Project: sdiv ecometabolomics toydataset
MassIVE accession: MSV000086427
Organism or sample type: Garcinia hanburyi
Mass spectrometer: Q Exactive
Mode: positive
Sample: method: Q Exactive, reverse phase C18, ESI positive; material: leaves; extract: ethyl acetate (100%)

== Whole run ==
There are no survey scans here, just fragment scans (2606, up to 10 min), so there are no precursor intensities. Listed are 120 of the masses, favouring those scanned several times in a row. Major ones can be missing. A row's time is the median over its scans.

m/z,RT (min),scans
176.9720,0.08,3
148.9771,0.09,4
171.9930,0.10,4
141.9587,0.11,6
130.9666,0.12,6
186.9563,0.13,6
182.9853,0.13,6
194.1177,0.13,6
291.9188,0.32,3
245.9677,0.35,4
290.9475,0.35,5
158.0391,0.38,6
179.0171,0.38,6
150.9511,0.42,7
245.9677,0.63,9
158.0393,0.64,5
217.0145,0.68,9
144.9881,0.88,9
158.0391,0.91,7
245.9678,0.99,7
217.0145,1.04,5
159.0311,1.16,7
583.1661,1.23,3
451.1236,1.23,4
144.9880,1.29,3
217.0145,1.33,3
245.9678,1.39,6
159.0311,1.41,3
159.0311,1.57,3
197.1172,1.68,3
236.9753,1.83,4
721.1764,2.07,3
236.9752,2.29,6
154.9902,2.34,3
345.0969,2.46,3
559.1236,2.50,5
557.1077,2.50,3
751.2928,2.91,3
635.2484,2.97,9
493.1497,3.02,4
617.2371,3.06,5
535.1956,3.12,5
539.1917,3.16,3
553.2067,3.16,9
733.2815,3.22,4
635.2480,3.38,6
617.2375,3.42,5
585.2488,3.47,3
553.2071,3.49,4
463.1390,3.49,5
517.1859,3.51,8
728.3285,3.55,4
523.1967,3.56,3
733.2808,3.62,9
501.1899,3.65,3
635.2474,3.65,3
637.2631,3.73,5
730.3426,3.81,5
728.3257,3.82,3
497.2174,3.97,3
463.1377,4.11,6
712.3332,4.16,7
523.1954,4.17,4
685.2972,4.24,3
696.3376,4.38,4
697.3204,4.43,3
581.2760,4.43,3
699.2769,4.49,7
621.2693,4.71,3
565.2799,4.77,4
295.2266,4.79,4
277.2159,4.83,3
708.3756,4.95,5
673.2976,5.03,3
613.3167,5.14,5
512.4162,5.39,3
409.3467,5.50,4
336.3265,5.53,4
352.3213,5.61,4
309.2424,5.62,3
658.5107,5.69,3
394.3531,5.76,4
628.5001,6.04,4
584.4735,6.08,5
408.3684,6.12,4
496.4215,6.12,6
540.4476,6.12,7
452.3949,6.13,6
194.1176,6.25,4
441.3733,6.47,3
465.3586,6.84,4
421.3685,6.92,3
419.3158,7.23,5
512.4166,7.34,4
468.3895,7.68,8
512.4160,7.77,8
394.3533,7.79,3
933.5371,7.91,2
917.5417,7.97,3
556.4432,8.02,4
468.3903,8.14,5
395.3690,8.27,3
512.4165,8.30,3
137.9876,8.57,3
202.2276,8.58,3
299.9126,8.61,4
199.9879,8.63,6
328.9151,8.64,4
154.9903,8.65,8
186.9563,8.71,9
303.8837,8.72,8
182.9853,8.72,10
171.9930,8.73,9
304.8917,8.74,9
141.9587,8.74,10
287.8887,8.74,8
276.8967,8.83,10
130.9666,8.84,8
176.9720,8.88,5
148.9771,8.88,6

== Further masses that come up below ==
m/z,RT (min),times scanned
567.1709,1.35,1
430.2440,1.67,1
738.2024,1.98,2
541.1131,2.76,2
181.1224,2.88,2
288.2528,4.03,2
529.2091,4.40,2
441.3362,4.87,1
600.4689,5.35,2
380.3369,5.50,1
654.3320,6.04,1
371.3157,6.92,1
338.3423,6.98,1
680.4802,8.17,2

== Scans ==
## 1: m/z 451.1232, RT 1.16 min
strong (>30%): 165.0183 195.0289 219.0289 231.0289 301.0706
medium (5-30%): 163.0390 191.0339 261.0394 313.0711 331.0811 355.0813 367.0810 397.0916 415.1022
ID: Neutral formula C21H22O11 ([M+H]+); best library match 2-(3,4-dihydroxyphenyl)-5,7-dihydroxy-6-[3,4,5-trihydroxy-6-(hydroxymethyl)oxan-2-yl]-2,3-dihydrochromen-4-one, SMILES O1C(CO)C(O)C(O)C(O)C1c1c(O)cc2c(c1O)C(=O)CC(c1ccc(O)c(O)c1)O2. (Flavonoids).
Peak formulas, by exact mass: 415.1022: C21H19O9+; 397.0916: C21H17O8+; 367.0810: C20H15O7+; 355.0813: C19H15O7+; 331.0811: C17H15O7+; 313.0711: C17H13O6+; 301.0706: C16H13O6+; 261.0394: C13H9O6+; 231.0289: C12H7O5+; 219.0289: C11H7O5+; 195.0289: C9H7O5+; 191.0339: C10H7O4+; 165.0183: C8H5O4+; 163.0390: C9H7O3+

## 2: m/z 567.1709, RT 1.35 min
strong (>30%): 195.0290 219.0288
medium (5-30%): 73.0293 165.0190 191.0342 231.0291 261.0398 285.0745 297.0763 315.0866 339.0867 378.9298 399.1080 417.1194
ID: Tentatively O=C1CC(c2ccc(O)cc2)Oc2cc(O)c(C3OC(CO)C(O)C(O)C3OC3OCC(O)C(O)C3O)c(O)c21 or a related isomer (C26H30O14, [M+H]+). (p = 0.52). Class: Flavonoids.
Peak formulas, by exact mass: 417.1194: C21H21O9+; 399.1080: C21H19O8+; 339.0867: C19H15O6+; 315.0866: C17H15O6+; 297.0763: C17H13O5+; 261.0398: C13H9O6+; 231.0291: C12H7O5+; 219.0288: C11H7O5+; 195.0290: C9H7O5+; 191.0342: C10H7O4+; 165.0190: C8H5O4+; 73.0293: C3H5O2+

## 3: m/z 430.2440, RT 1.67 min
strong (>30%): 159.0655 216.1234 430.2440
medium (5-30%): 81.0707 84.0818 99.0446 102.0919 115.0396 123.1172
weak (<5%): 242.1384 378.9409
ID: Likely COC(=O)CCC(=O)OCCN1C(C)(C)CC(OC(=O)CCC(=O)OC)CC1(C)C (C21H35NO8, [M+H]+). (p = 0.77). Class: Carboxylic acids and derivatives.
Peak formulas, by exact mass: 430.2440: C21H36NO8+ precursor; 242.1384: C12H20NO4+; 216.1234: C10H18NO4+; 159.0655: C7H11O4+; 123.1172: C9H15+; 115.0396: C5H7O3+; 102.0919: C5H12NO+; 99.0446: C5H7O2+; 84.0818: C5H10N+ tetrahydropyridinium (piperidine type); 81.0707: C6H9+
Structure candidates for C21H35NO8 [M+H]+, most likely first: COC(=O)CCC(=O)OCCN1C(C)(C)CC(OC(=O)CCC(=O)OC)CC1(C)C 0.77; none of these 0.23

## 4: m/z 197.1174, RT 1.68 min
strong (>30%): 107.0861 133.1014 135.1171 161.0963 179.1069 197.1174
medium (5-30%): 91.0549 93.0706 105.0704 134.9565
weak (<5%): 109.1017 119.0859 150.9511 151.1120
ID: [M+H]+ of Loliolide (C11H16O3); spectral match. C1(C)(C)CC(O)CC2(C)OC(=O)C=C12. Compound class: Organoheterocyclic compounds / Benzofurans.
Peak formulas, by exact mass: 197.1174: C11H17O3+ precursor; 179.1069: C11H15O2+; 161.0963: C11H13O+; 151.1120: C10H15O+; 135.1171: C10H15+; 133.1014: C10H13+; 119.0859: C9H11+; 109.1017: C8H13+; 107.0861: C8H11+; 105.0704: C8H9+; 93.0706: C7H9+; 91.0549: C7H7+

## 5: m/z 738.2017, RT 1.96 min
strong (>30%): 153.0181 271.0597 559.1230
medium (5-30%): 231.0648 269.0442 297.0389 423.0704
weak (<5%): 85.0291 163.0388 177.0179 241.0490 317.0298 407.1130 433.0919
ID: Tentatively Xanthochymusside, O=C1CC(c2ccc(O)c(O)c2)Oc2c1c(O)cc(OC1OC(CO)C(O)C(O)C1O)c2C1C(=O)c2c(O)cc(O)cc2OC1c1ccc(O)cc1 or a related isomer (C36H32O16, [M+NH4]+). (p = 0.51). Class: Flavonoids.
Peak formulas, by exact mass: 559.1230: C30H23O11+; 433.0919: C24H17O8+; 423.0704: C22H15O9+; 297.0389: C16H9O6+; 271.0597: C15H11O5+; 269.0442: C15H9O5+; 231.0648: C13H11O4+; 153.0181: C7H5O4+

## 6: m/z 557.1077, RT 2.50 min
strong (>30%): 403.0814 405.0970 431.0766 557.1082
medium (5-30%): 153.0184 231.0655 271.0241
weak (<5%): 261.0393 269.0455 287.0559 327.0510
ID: Likely Fukugetin, O=C1c2c(O)cc(O)cc2OC(c2ccc(O)cc2)C1c1c(O)cc(O)c2c(=O)cc(-c3ccc(O)c(O)c3)oc12 (C30H20O11, [M+H]+). (p = 0.87). Class: Flavonoids.
Peak formulas, by exact mass: 557.1082: C30H21O11+ precursor; 431.0766: C24H15O8+; 405.0970: C23H17O7+; 403.0814: C23H15O7+; 327.0510: C17H11O7+; 231.0655: C13H11O4+; 153.0184: C7H5O4+
Structure candidates for C30H20O11 [M+H]+, most likely first: Fukugetin, O=C1c2c(O)cc(O)cc2OC(c2ccc(O)cc2)C1c1c(O)cc(O)c2c(=O)cc(-c3ccc(O)c(O)c3)oc12 0.87; 3'-Hydroxy-Volkensiflavon, O=C1c2c(O)cc(O)cc2OC(c2ccc(O)c(O)c2)C1c1c(O)cc(O)c2c(=O)cc(-c3ccc(O)cc3)oc12 0.04; none of these 0.09

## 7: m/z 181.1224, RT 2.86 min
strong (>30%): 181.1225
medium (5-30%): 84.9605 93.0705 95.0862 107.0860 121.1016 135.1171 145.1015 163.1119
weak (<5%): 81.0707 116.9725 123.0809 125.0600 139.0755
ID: Neutral formula C11H16O2 ([M+H]+); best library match Dihydroactinidiolide, SMILES CC1(C)CCCC2(C)OC(=O)C=C12. Compound class: Organoheterocyclic compounds > Benzofurans.
Peak formulas, by exact mass: 181.1225: C11H17O2+ precursor; 163.1119: C11H15O+; 145.1015: C11H13+; 139.0755: C8H11O2+; 135.1171: C10H15+; 125.0600: C7H9O2+; 123.0809: C8H11O+; 121.1016: C9H13+; 107.0860: C8H11+; 95.0862: C7H11+; 93.0705: C7H9+; 81.0707: C6H9+

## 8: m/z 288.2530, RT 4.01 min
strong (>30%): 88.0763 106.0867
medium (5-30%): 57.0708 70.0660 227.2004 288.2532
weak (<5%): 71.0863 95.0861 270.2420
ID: Level 2: Lauryl diethanolamide | C16H33NO3 | [M+H]+ | C(CCCCCCC)CCCC(=O)N(CCO)CCO Branching and double-bond position are not determined by this spectrum. (Fatty Acyls).
Peak formulas, by exact mass: 288.2532: C16H34NO3+ precursor; 270.2420: C16H32NO2+; 227.2004: C14H27O2+; 106.0867: C4H12NO2+; 95.0861: C7H11+; 88.0763: C4H10NO+; 71.0863: C5H11+; 70.0660: C4H8N+; 57.0708: C4H9+

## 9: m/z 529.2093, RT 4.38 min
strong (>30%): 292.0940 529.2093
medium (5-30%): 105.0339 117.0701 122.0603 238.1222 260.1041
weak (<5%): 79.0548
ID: [M+Na]+, C32H30N2O4, O=C(NC(COC(=O)C(Cc1ccccc1)NC(=O)c1ccccc1)Cc1ccccc1)c1ccccc1, Asperphenamate [level 2]. (Organic acids and derivatives / Carboxylic acids and derivatives).
Peak formulas, by exact mass: 529.2093: C32H30N2NaO4+ precursor; 292.0940: C16H15NNaO3+; 260.1041: C16H15NNaO+; 122.0603: C7H8NO+; 117.0701: C9H9+; 105.0339: C7H5O+ benzoyl

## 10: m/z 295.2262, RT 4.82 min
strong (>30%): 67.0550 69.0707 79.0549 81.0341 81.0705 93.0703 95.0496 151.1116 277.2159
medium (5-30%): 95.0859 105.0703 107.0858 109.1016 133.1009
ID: Likely the lipid FA 18:3;O (C18H30O3, [M+H]+). (p = 0.70).
Peak formulas, by exact mass: 277.2159: C18H29O2+; 151.1116: C10H15O+; 133.1009: C10H13+; 109.1016: C8H13+; 107.0858: C8H11+; 105.0703: C8H9+; 95.0859: C7H11+; 95.0496: C6H7O+; 93.0703: C7H9+; 81.0705: C6H9+; 81.0341: C5H5O+; 79.0549: C6H7+; 69.0707: C5H9+; 67.0550: C5H7+

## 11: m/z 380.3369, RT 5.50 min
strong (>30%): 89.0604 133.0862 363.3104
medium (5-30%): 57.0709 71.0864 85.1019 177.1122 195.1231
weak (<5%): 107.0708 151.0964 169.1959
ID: [M+NH4]+ of C20H42O5; probably 3,6,9,12-Tetraoxatetracosan-1-ol, CCCCCCCCCCCCOCCOCCOCCOCCO or a near isomer. (p = 0.79). Class: Organooxygen compounds.
Peak formulas, by exact mass: 363.3104: C20H43O5+; 195.1231: C8H19O5+; 85.1019: C6H13+; 71.0864: C5H11+; 57.0709: C4H9+

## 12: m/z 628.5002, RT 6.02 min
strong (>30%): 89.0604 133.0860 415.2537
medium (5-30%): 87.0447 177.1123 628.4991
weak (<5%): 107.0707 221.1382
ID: Tentatively CCCCCCCCCCCCCCOCCOCCOCCOCCOCCOCCOCCOCCOCCO or a related isomer (C32H66O10, [M+NH4]+). (p = 0.66). Class: Organooxygen compounds.
Peak formulas, by exact mass: 628.4991: C32H70NO10+ precursor; 415.2537: C18H39O10+; 177.1123: C8H17O4+; 133.0860: C6H13O3+; 89.0604: C4H9O2+; 87.0447: C4H7O2+

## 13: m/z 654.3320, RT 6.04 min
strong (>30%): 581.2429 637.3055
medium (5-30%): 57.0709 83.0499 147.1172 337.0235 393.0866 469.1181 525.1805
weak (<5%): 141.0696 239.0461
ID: Tentatively CC(C)(C)c1ccc(OP2(=O)OCC3(CO2)COP(=O)(Oc2ccc(C(C)(C)C)cc2C(C)(C)C)OC3)c(C(C)(C)C)c1 (C33H50O8P2, [M+NH4]+). (p = 0.66). Class: Organic phosphoric acids and derivatives.
Peak formulas, by exact mass: 637.3055: C33H51O8P2+; 581.2429: C29H43O8P2+; 525.1805: C25H35O8P2+; 469.1181: C21H27O8P2+; 393.0866: C15H23O8P2+; 337.0235: C11H15O8P2+; 147.1172: C11H15+; 83.0499: C5H7O+; 57.0709: C4H9+
Structure candidates for C33H50O8P2 [M+NH4]+, most likely first: CC(C)(C)c1ccc(OP2(=O)OCC3(CO2)COP(=O)(Oc2ccc(C(C)(C)C)cc2C(C)(C)C)OC3)c(C(C)(C)C)c1 0.66; none of these 0.34

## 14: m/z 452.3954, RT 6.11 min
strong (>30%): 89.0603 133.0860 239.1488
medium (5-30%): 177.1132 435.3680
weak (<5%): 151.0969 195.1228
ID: [M+NH4]+ of C24H50O6; probably CCCCCCCCCCCCCCOCCOCCOCCOCCOCCO or a near isomer. (p = 0.75). Class: Organooxygen compounds.
Peak formulas, by exact mass: 435.3680: C24H51O6+; 239.1488: C10H23O6+; 195.1228: C8H19O5+

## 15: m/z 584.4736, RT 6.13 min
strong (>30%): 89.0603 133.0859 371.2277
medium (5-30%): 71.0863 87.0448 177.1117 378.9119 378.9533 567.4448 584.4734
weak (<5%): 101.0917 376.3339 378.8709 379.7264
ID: Tentatively CCCCCCCCCCCCCCOCCOCCOCCOCCOCCOCCOCCOCCO or a related isomer (C30H62O9, [M+NH4]+). (p = 0.70). Class: Organooxygen compounds.
Peak formulas, by exact mass: 584.4734: C30H66NO9+ precursor; 567.4448: C30H63O9+; 371.2277: C16H35O9+; 177.1117: C8H17O4+; 133.0859: C6H13O3+; 89.0603: C4H9O2+; 87.0448: C4H7O2+; 71.0863: C5H11+

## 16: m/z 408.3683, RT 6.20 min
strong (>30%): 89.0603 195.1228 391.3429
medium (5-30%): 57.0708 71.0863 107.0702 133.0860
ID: Tentatively 2-[2-[2-(2-tetradecoxyethoxy)ethoxy]ethoxy]ethanol, CCCCCCCCCCCCCCOCCOCCOCCOCCO or a related isomer (C22H46O5, [M+NH4]+). (p = 0.68). Class: Organooxygen compounds.
Peak formulas, by exact mass: 391.3429: C22H47O5+; 195.1228: C8H19O5+; 107.0702: C4H11O3+; 71.0863: C5H11+; 57.0708: C4H9+

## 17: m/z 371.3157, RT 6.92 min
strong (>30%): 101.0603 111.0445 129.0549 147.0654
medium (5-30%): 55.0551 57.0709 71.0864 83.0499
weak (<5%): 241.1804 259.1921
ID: Di(2-ethylhexyl) adipate, C22H42O4, [M+H]+, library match (level 2). SMILES CCCCC(CC)COC(=O)CCCCC(=O)OCC(CC)CCCC. (Lipids and lipid-like molecules / Fatty Acyls).
Peak formulas, by exact mass: 259.1921: C14H27O4+; 241.1804: C14H25O3+; 147.0654: C6H11O4+; 129.0549: C6H9O3+; 111.0445: C6H7O2+; 101.0603: C5H9O2+; 83.0499: C5H7O+; 71.0864: C5H11+; 57.0709: C4H9+; 55.0551: C4H7+

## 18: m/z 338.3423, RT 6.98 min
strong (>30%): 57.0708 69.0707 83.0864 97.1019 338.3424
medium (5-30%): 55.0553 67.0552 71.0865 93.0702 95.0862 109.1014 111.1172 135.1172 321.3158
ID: C22H43NO, [M+H]+: FA 22:1 amide or an isomer (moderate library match). Compound class: fatty acid amide.
Peak formulas, by exact mass: 338.3424: C22H44NO+ precursor; 321.3158: C22H41O+; 135.1172: C10H15+; 111.1172: C8H15+; 109.1014: C8H13+; 97.1019: C7H13+; 95.0862: C7H11+; 93.0702: C7H9+; 83.0864: C6H11+; 71.0865: C5H11+; 69.0707: C5H9+; 57.0708: C4H9+; 55.0553: C4H7+

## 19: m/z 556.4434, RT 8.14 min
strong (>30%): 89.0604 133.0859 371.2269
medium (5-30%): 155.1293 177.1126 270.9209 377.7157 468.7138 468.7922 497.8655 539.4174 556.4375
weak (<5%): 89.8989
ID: Tentatively Octaethylene glycol monododecyl ether, CCCCCCCCCCCCOCCOCCOCCOCCOCCOCCOCCOCCO or a related isomer (C28H58O9, [M+NH4]+). (p = 0.52). Class: Organooxygen compounds.
Peak formulas, by exact mass: 556.4375: C28H62NO9+ precursor; 539.4174: C28H59O9+; 371.2269: C16H35O9+; 177.1126: C8H17O4+; 133.0859: C6H13O3+; 89.0604: C4H9O2+
Structure candidates for C28H58O9 [M+NH4]+, most likely first: Octaethylene glycol monododecyl ether, CCCCCCCCCCCCOCCOCCOCCOCCOCCOCCOCCOCCO 0.43; none of these 0.57

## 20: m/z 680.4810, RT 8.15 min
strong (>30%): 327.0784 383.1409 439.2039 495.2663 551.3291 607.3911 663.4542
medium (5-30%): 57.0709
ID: Likely Tris(2,4-di-tert-butylphenyl)phosphate, CC(C)(C)c1ccc(OP(=O)(Oc2ccc(C(C)(C)C)cc2C(C)(C)C)Oc2ccc(C(C)(C)C)cc2C(C)(C)C)c(C(C)(C)C)c1 (C42H63O4P, [M+NH4]+). (p = 0.83). Class: Organic phosphoric acids and derivatives.
Peak formulas, by exact mass: 663.4542: C42H64O4P+; 607.3911: C38H56O4P+; 551.3291: C34H48O4P+; 495.2663: C30H40O4P+; 439.2039: C26H32O4P+; 383.1409: C22H24O4P+; 327.0784: C18H16O4P+; 57.0709: C4H9+
Structure candidates for C42H63O4P [M+NH4]+, most likely first: Tris(2,4-di-tert-butylphenyl)phosphate, CC(C)(C)c1ccc(OP(=O)(Oc2ccc(C(C)(C)C)cc2C(C)(C)C)Oc2ccc(C(C)(C)C)cc2C(C)(C)C)c(C(C)(C)C)c1 0.83; none of these 0.17

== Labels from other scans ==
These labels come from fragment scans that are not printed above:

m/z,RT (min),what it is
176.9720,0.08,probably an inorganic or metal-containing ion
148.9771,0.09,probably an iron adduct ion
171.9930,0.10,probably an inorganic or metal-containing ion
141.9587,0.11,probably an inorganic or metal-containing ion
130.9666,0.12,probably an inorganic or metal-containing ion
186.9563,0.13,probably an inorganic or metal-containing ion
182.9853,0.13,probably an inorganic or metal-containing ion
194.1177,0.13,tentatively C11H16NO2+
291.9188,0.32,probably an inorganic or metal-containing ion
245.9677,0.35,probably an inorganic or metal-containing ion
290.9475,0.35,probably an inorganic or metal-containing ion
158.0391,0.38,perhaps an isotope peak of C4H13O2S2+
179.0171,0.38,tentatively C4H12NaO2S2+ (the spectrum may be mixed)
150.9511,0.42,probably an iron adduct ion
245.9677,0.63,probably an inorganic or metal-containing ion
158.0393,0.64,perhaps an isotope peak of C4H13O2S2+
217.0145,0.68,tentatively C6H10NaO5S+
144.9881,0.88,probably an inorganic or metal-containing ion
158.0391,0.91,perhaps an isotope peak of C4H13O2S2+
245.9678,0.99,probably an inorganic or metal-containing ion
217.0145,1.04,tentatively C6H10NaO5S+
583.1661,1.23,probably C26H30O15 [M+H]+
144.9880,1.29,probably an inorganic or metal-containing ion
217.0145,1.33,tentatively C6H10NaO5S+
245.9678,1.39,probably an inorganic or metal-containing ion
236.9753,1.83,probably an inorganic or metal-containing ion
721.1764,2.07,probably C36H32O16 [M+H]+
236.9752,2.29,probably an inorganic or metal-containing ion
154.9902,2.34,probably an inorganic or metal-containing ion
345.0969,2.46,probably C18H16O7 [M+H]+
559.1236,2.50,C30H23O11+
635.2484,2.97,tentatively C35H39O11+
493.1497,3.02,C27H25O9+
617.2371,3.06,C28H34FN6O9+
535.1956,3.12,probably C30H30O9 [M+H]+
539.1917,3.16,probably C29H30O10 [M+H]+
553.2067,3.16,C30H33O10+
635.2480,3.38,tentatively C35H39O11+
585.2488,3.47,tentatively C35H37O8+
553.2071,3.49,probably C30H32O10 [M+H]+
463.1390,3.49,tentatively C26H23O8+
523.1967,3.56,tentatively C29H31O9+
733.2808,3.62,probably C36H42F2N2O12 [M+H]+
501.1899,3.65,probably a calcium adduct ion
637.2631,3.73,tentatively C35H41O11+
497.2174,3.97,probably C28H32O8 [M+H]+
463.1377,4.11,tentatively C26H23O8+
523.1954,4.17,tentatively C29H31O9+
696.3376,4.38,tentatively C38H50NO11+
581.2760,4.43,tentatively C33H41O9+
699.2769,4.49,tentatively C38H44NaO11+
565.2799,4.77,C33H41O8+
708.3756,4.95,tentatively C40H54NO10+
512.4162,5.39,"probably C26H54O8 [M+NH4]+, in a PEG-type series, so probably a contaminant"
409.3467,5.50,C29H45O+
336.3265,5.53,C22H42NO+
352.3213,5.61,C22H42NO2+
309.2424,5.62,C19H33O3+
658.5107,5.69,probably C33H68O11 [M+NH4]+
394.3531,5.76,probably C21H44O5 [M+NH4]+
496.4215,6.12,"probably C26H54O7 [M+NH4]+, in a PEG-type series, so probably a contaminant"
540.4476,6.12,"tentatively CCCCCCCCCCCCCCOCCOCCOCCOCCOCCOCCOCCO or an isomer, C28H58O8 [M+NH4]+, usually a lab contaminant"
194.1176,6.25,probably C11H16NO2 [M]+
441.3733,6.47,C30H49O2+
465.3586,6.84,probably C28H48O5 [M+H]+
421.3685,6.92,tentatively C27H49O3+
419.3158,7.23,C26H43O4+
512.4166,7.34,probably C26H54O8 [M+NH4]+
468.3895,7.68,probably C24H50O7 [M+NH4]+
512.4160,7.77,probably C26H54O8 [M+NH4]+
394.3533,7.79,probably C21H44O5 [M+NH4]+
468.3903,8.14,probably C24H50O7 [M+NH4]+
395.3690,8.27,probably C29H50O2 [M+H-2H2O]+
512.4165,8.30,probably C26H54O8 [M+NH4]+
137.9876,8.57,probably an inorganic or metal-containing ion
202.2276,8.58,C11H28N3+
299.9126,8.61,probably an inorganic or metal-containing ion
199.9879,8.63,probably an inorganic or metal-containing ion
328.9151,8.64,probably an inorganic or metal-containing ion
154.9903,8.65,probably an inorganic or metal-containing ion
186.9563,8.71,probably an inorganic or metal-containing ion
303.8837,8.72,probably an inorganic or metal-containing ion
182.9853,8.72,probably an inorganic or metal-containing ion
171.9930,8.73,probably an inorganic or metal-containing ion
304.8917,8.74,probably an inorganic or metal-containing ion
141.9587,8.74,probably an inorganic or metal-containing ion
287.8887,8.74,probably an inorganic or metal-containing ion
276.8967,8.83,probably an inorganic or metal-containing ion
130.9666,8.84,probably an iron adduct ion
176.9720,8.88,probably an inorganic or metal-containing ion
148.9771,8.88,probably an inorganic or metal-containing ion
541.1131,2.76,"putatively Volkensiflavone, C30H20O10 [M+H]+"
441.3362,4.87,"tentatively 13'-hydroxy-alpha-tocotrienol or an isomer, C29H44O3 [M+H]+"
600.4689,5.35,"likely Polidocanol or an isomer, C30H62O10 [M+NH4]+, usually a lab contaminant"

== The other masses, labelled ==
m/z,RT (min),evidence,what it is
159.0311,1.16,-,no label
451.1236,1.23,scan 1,"putatively 2-(3,4-dihydroxyphenyl)-5,7-dihydroxy-6-[3,4,5-trihydroxy-6-(hydroxymethyl)oxan-2-yl]-2,3-dihydrochromen-4-one, C21H22O11 [M+H]+"
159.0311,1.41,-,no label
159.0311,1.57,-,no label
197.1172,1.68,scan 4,"putatively Loliolide, C11H16O3 [M+H]+"
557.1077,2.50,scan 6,"likely Fukugetin, C30H20O11 [M+H]+"
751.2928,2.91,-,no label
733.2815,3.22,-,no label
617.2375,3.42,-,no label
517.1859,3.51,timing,probably [M+H-2H2O]+ of the molecule that gives 553.2071 (C30H32O10)
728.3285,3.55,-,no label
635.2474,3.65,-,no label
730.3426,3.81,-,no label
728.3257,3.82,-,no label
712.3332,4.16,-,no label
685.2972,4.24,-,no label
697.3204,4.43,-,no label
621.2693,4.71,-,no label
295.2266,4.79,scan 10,"likely FA 18:3;O, C18H30O3 [M+H]+"
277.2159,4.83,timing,probably [M+H-H2O]+ of the molecule that gives 295.2266 (likely FA 18:3;O)
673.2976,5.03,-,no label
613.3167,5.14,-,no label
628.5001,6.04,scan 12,"tentatively CCCCCCCCCCCCCCOCCOCCOCCOCCOCCOCCOCCOCCOCCO or an isomer, C32H66O10 [M+NH4]+, usually a lab contaminant"
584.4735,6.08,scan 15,"tentatively CCCCCCCCCCCCCCOCCOCCOCCOCCOCCOCCOCCOCCO or an isomer, C30H62O9 [M+NH4]+, usually a lab contaminant"
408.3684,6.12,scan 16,"tentatively 2-[2-[2-(2-tetradecoxyethoxy)ethoxy]ethoxy]ethanol or an isomer, C22H46O5 [M+NH4]+, usually a lab contaminant"
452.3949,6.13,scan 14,"likely CCCCCCCCCCCCCCOCCOCCOCCOCCOCCO or an isomer, C24H50O6 [M+NH4]+, usually a lab contaminant"
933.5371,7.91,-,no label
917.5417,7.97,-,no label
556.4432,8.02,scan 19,"tentatively Octaethylene glycol monododecyl ether or an isomer, C28H58O9 [M+NH4]+, usually a lab contaminant"
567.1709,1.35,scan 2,"tentatively O=C1CC(c2ccc(O)cc2)Oc2cc(O)c(C3OC(CO)C(O)C(O)C3OC3OCC(O)C(O)C3O)c(O)c21 or an isomer, C26H30O14 [M+H]+"
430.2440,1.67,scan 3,"likely COC(=O)CCC(=O)OCCN1C(C)(C)CC(OC(=O)CCC(=O)OC)CC1(C)C, C21H35NO8 [M+H]+, usually a lab contaminant"
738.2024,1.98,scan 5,"tentatively Xanthochymusside or an isomer, C36H32O16 [M+NH4]+"
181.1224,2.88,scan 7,"putatively Dihydroactinidiolide, C11H16O2 [M+H]+"
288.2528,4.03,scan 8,"putatively Lauryl diethanolamide or an isomer, C16H33NO3 [M+H]+, usually a lab contaminant"
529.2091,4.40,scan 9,"putatively Asperphenamate, C32H30N2O4 [M+Na]+"
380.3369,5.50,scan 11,"likely 3,6,9,12-Tetraoxatetracosan-1-ol or an isomer, C20H42O5 [M+NH4]+, usually a lab contaminant"
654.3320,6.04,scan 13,"tentatively CC(C)(C)c1ccc(OP2(=O)OCC3(CO2)COP(=O)(Oc2ccc(C(C)(C)C)cc2C(C)(C)C)OC3)c(C(C)(C)C)c1, C33H50O8P2 [M+NH4]+, usually a lab contaminant"
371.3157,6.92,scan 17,"putatively Di(2-ethylhexyl) adipate, C22H42O4 [M+H]+, usually a lab contaminant"
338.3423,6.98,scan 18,"tentatively FA 22:1 amide or an isomer, C22H43NO [M+H]+, usually a lab contaminant"
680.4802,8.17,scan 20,"likely Tris(2,4-di-tert-butylphenyl)phosphate, C42H63O4P [M+NH4]+, usually a lab contaminant"

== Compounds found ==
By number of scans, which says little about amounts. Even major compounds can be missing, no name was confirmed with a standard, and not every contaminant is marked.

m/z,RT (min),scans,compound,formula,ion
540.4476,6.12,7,"tentatively CCCCCCCCCCCCCCOCCOCCOCCOCCOCCOCCOCCO or an isomer, usually a lab contaminant",C28H58O8,[M+NH4]+
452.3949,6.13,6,"likely CCCCCCCCCCCCCCOCCOCCOCCOCCOCCO or an isomer, usually a lab contaminant",C24H50O6,[M+NH4]+
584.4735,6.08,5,"tentatively CCCCCCCCCCCCCCOCCOCCOCCOCCOCCOCCOCCOCCO or an isomer, usually a lab contaminant",C30H62O9,[M+NH4]+
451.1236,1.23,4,"putatively 2-(3,4-dihydroxyphenyl)-5,7-dihydroxy-6-[3,4,5-trihydroxy-6-(hydroxymethyl)oxan-2-yl]-2,3-dihydrochromen-4-one",C21H22O11,[M+H]+
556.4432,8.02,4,"tentatively Octaethylene glycol monododecyl ether or an isomer, usually a lab contaminant",C28H58O9,[M+NH4]+
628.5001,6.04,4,"tentatively CCCCCCCCCCCCCCOCCOCCOCCOCCOCCOCCOCCOCCOCCO or an isomer, usually a lab contaminant",C32H66O10,[M+NH4]+
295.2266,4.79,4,likely FA 18:3;O,C18H30O3,[M+H]+
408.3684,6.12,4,"tentatively 2-[2-[2-(2-tetradecoxyethoxy)ethoxy]ethoxy]ethanol or an isomer, usually a lab contaminant",C22H46O5,[M+NH4]+
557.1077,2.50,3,likely Fukugetin,C30H20O11,[M+H]+
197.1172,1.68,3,putatively Loliolide,C11H16O3,[M+H]+
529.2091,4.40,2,putatively Asperphenamate,C32H30N2O4,[M+Na]+
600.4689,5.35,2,"likely Polidocanol or an isomer, usually a lab contaminant",C30H62O10,[M+NH4]+
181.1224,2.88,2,putatively Dihydroactinidiolide,C11H16O2,[M+H]+
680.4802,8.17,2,"likely Tris(2,4-di-tert-butylphenyl)phosphate, usually a lab contaminant",C42H63O4P,[M+NH4]+
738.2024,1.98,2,tentatively Xanthochymusside or an isomer,C36H32O16,[M+NH4]+
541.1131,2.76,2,putatively Volkensiflavone,C30H20O10,[M+H]+
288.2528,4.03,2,"putatively Lauryl diethanolamide or an isomer, usually a lab contaminant",C16H33NO3,[M+H]+
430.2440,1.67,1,"likely COC(=O)CCC(=O)OCCN1C(C)(C)CC(OC(=O)CCC(=O)OC)CC1(C)C, usually a lab contaminant",C21H35NO8,[M+H]+
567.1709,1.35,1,tentatively O=C1CC(c2ccc(O)cc2)Oc2cc(O)c(C3OC(CO)C(O)C(O)C3OC3OCC(O)C(O)C3O)c(O)c21 or an isomer,C26H30O14,[M+H]+
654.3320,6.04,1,"tentatively CC(C)(C)c1ccc(OP2(=O)OCC3(CO2)COP(=O)(Oc2ccc(C(C)(C)C)cc2C(C)(C)C)OC3)c(C(C)(C)C)c1, usually a lab contaminant",C33H50O8P2,[M+NH4]+
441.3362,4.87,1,tentatively 13'-hydroxy-alpha-tocotrienol or an isomer,C29H44O3,[M+H]+
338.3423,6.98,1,"tentatively FA 22:1 amide or an isomer, usually a lab contaminant",C22H43NO,[M+H]+
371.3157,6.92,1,"putatively Di(2-ethylhexyl) adipate, usually a lab contaminant",C22H42O4,[M+H]+
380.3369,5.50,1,"likely 3,6,9,12-Tetraoxatetracosan-1-ol or an isomer, usually a lab contaminant",C20H42O5,[M+NH4]+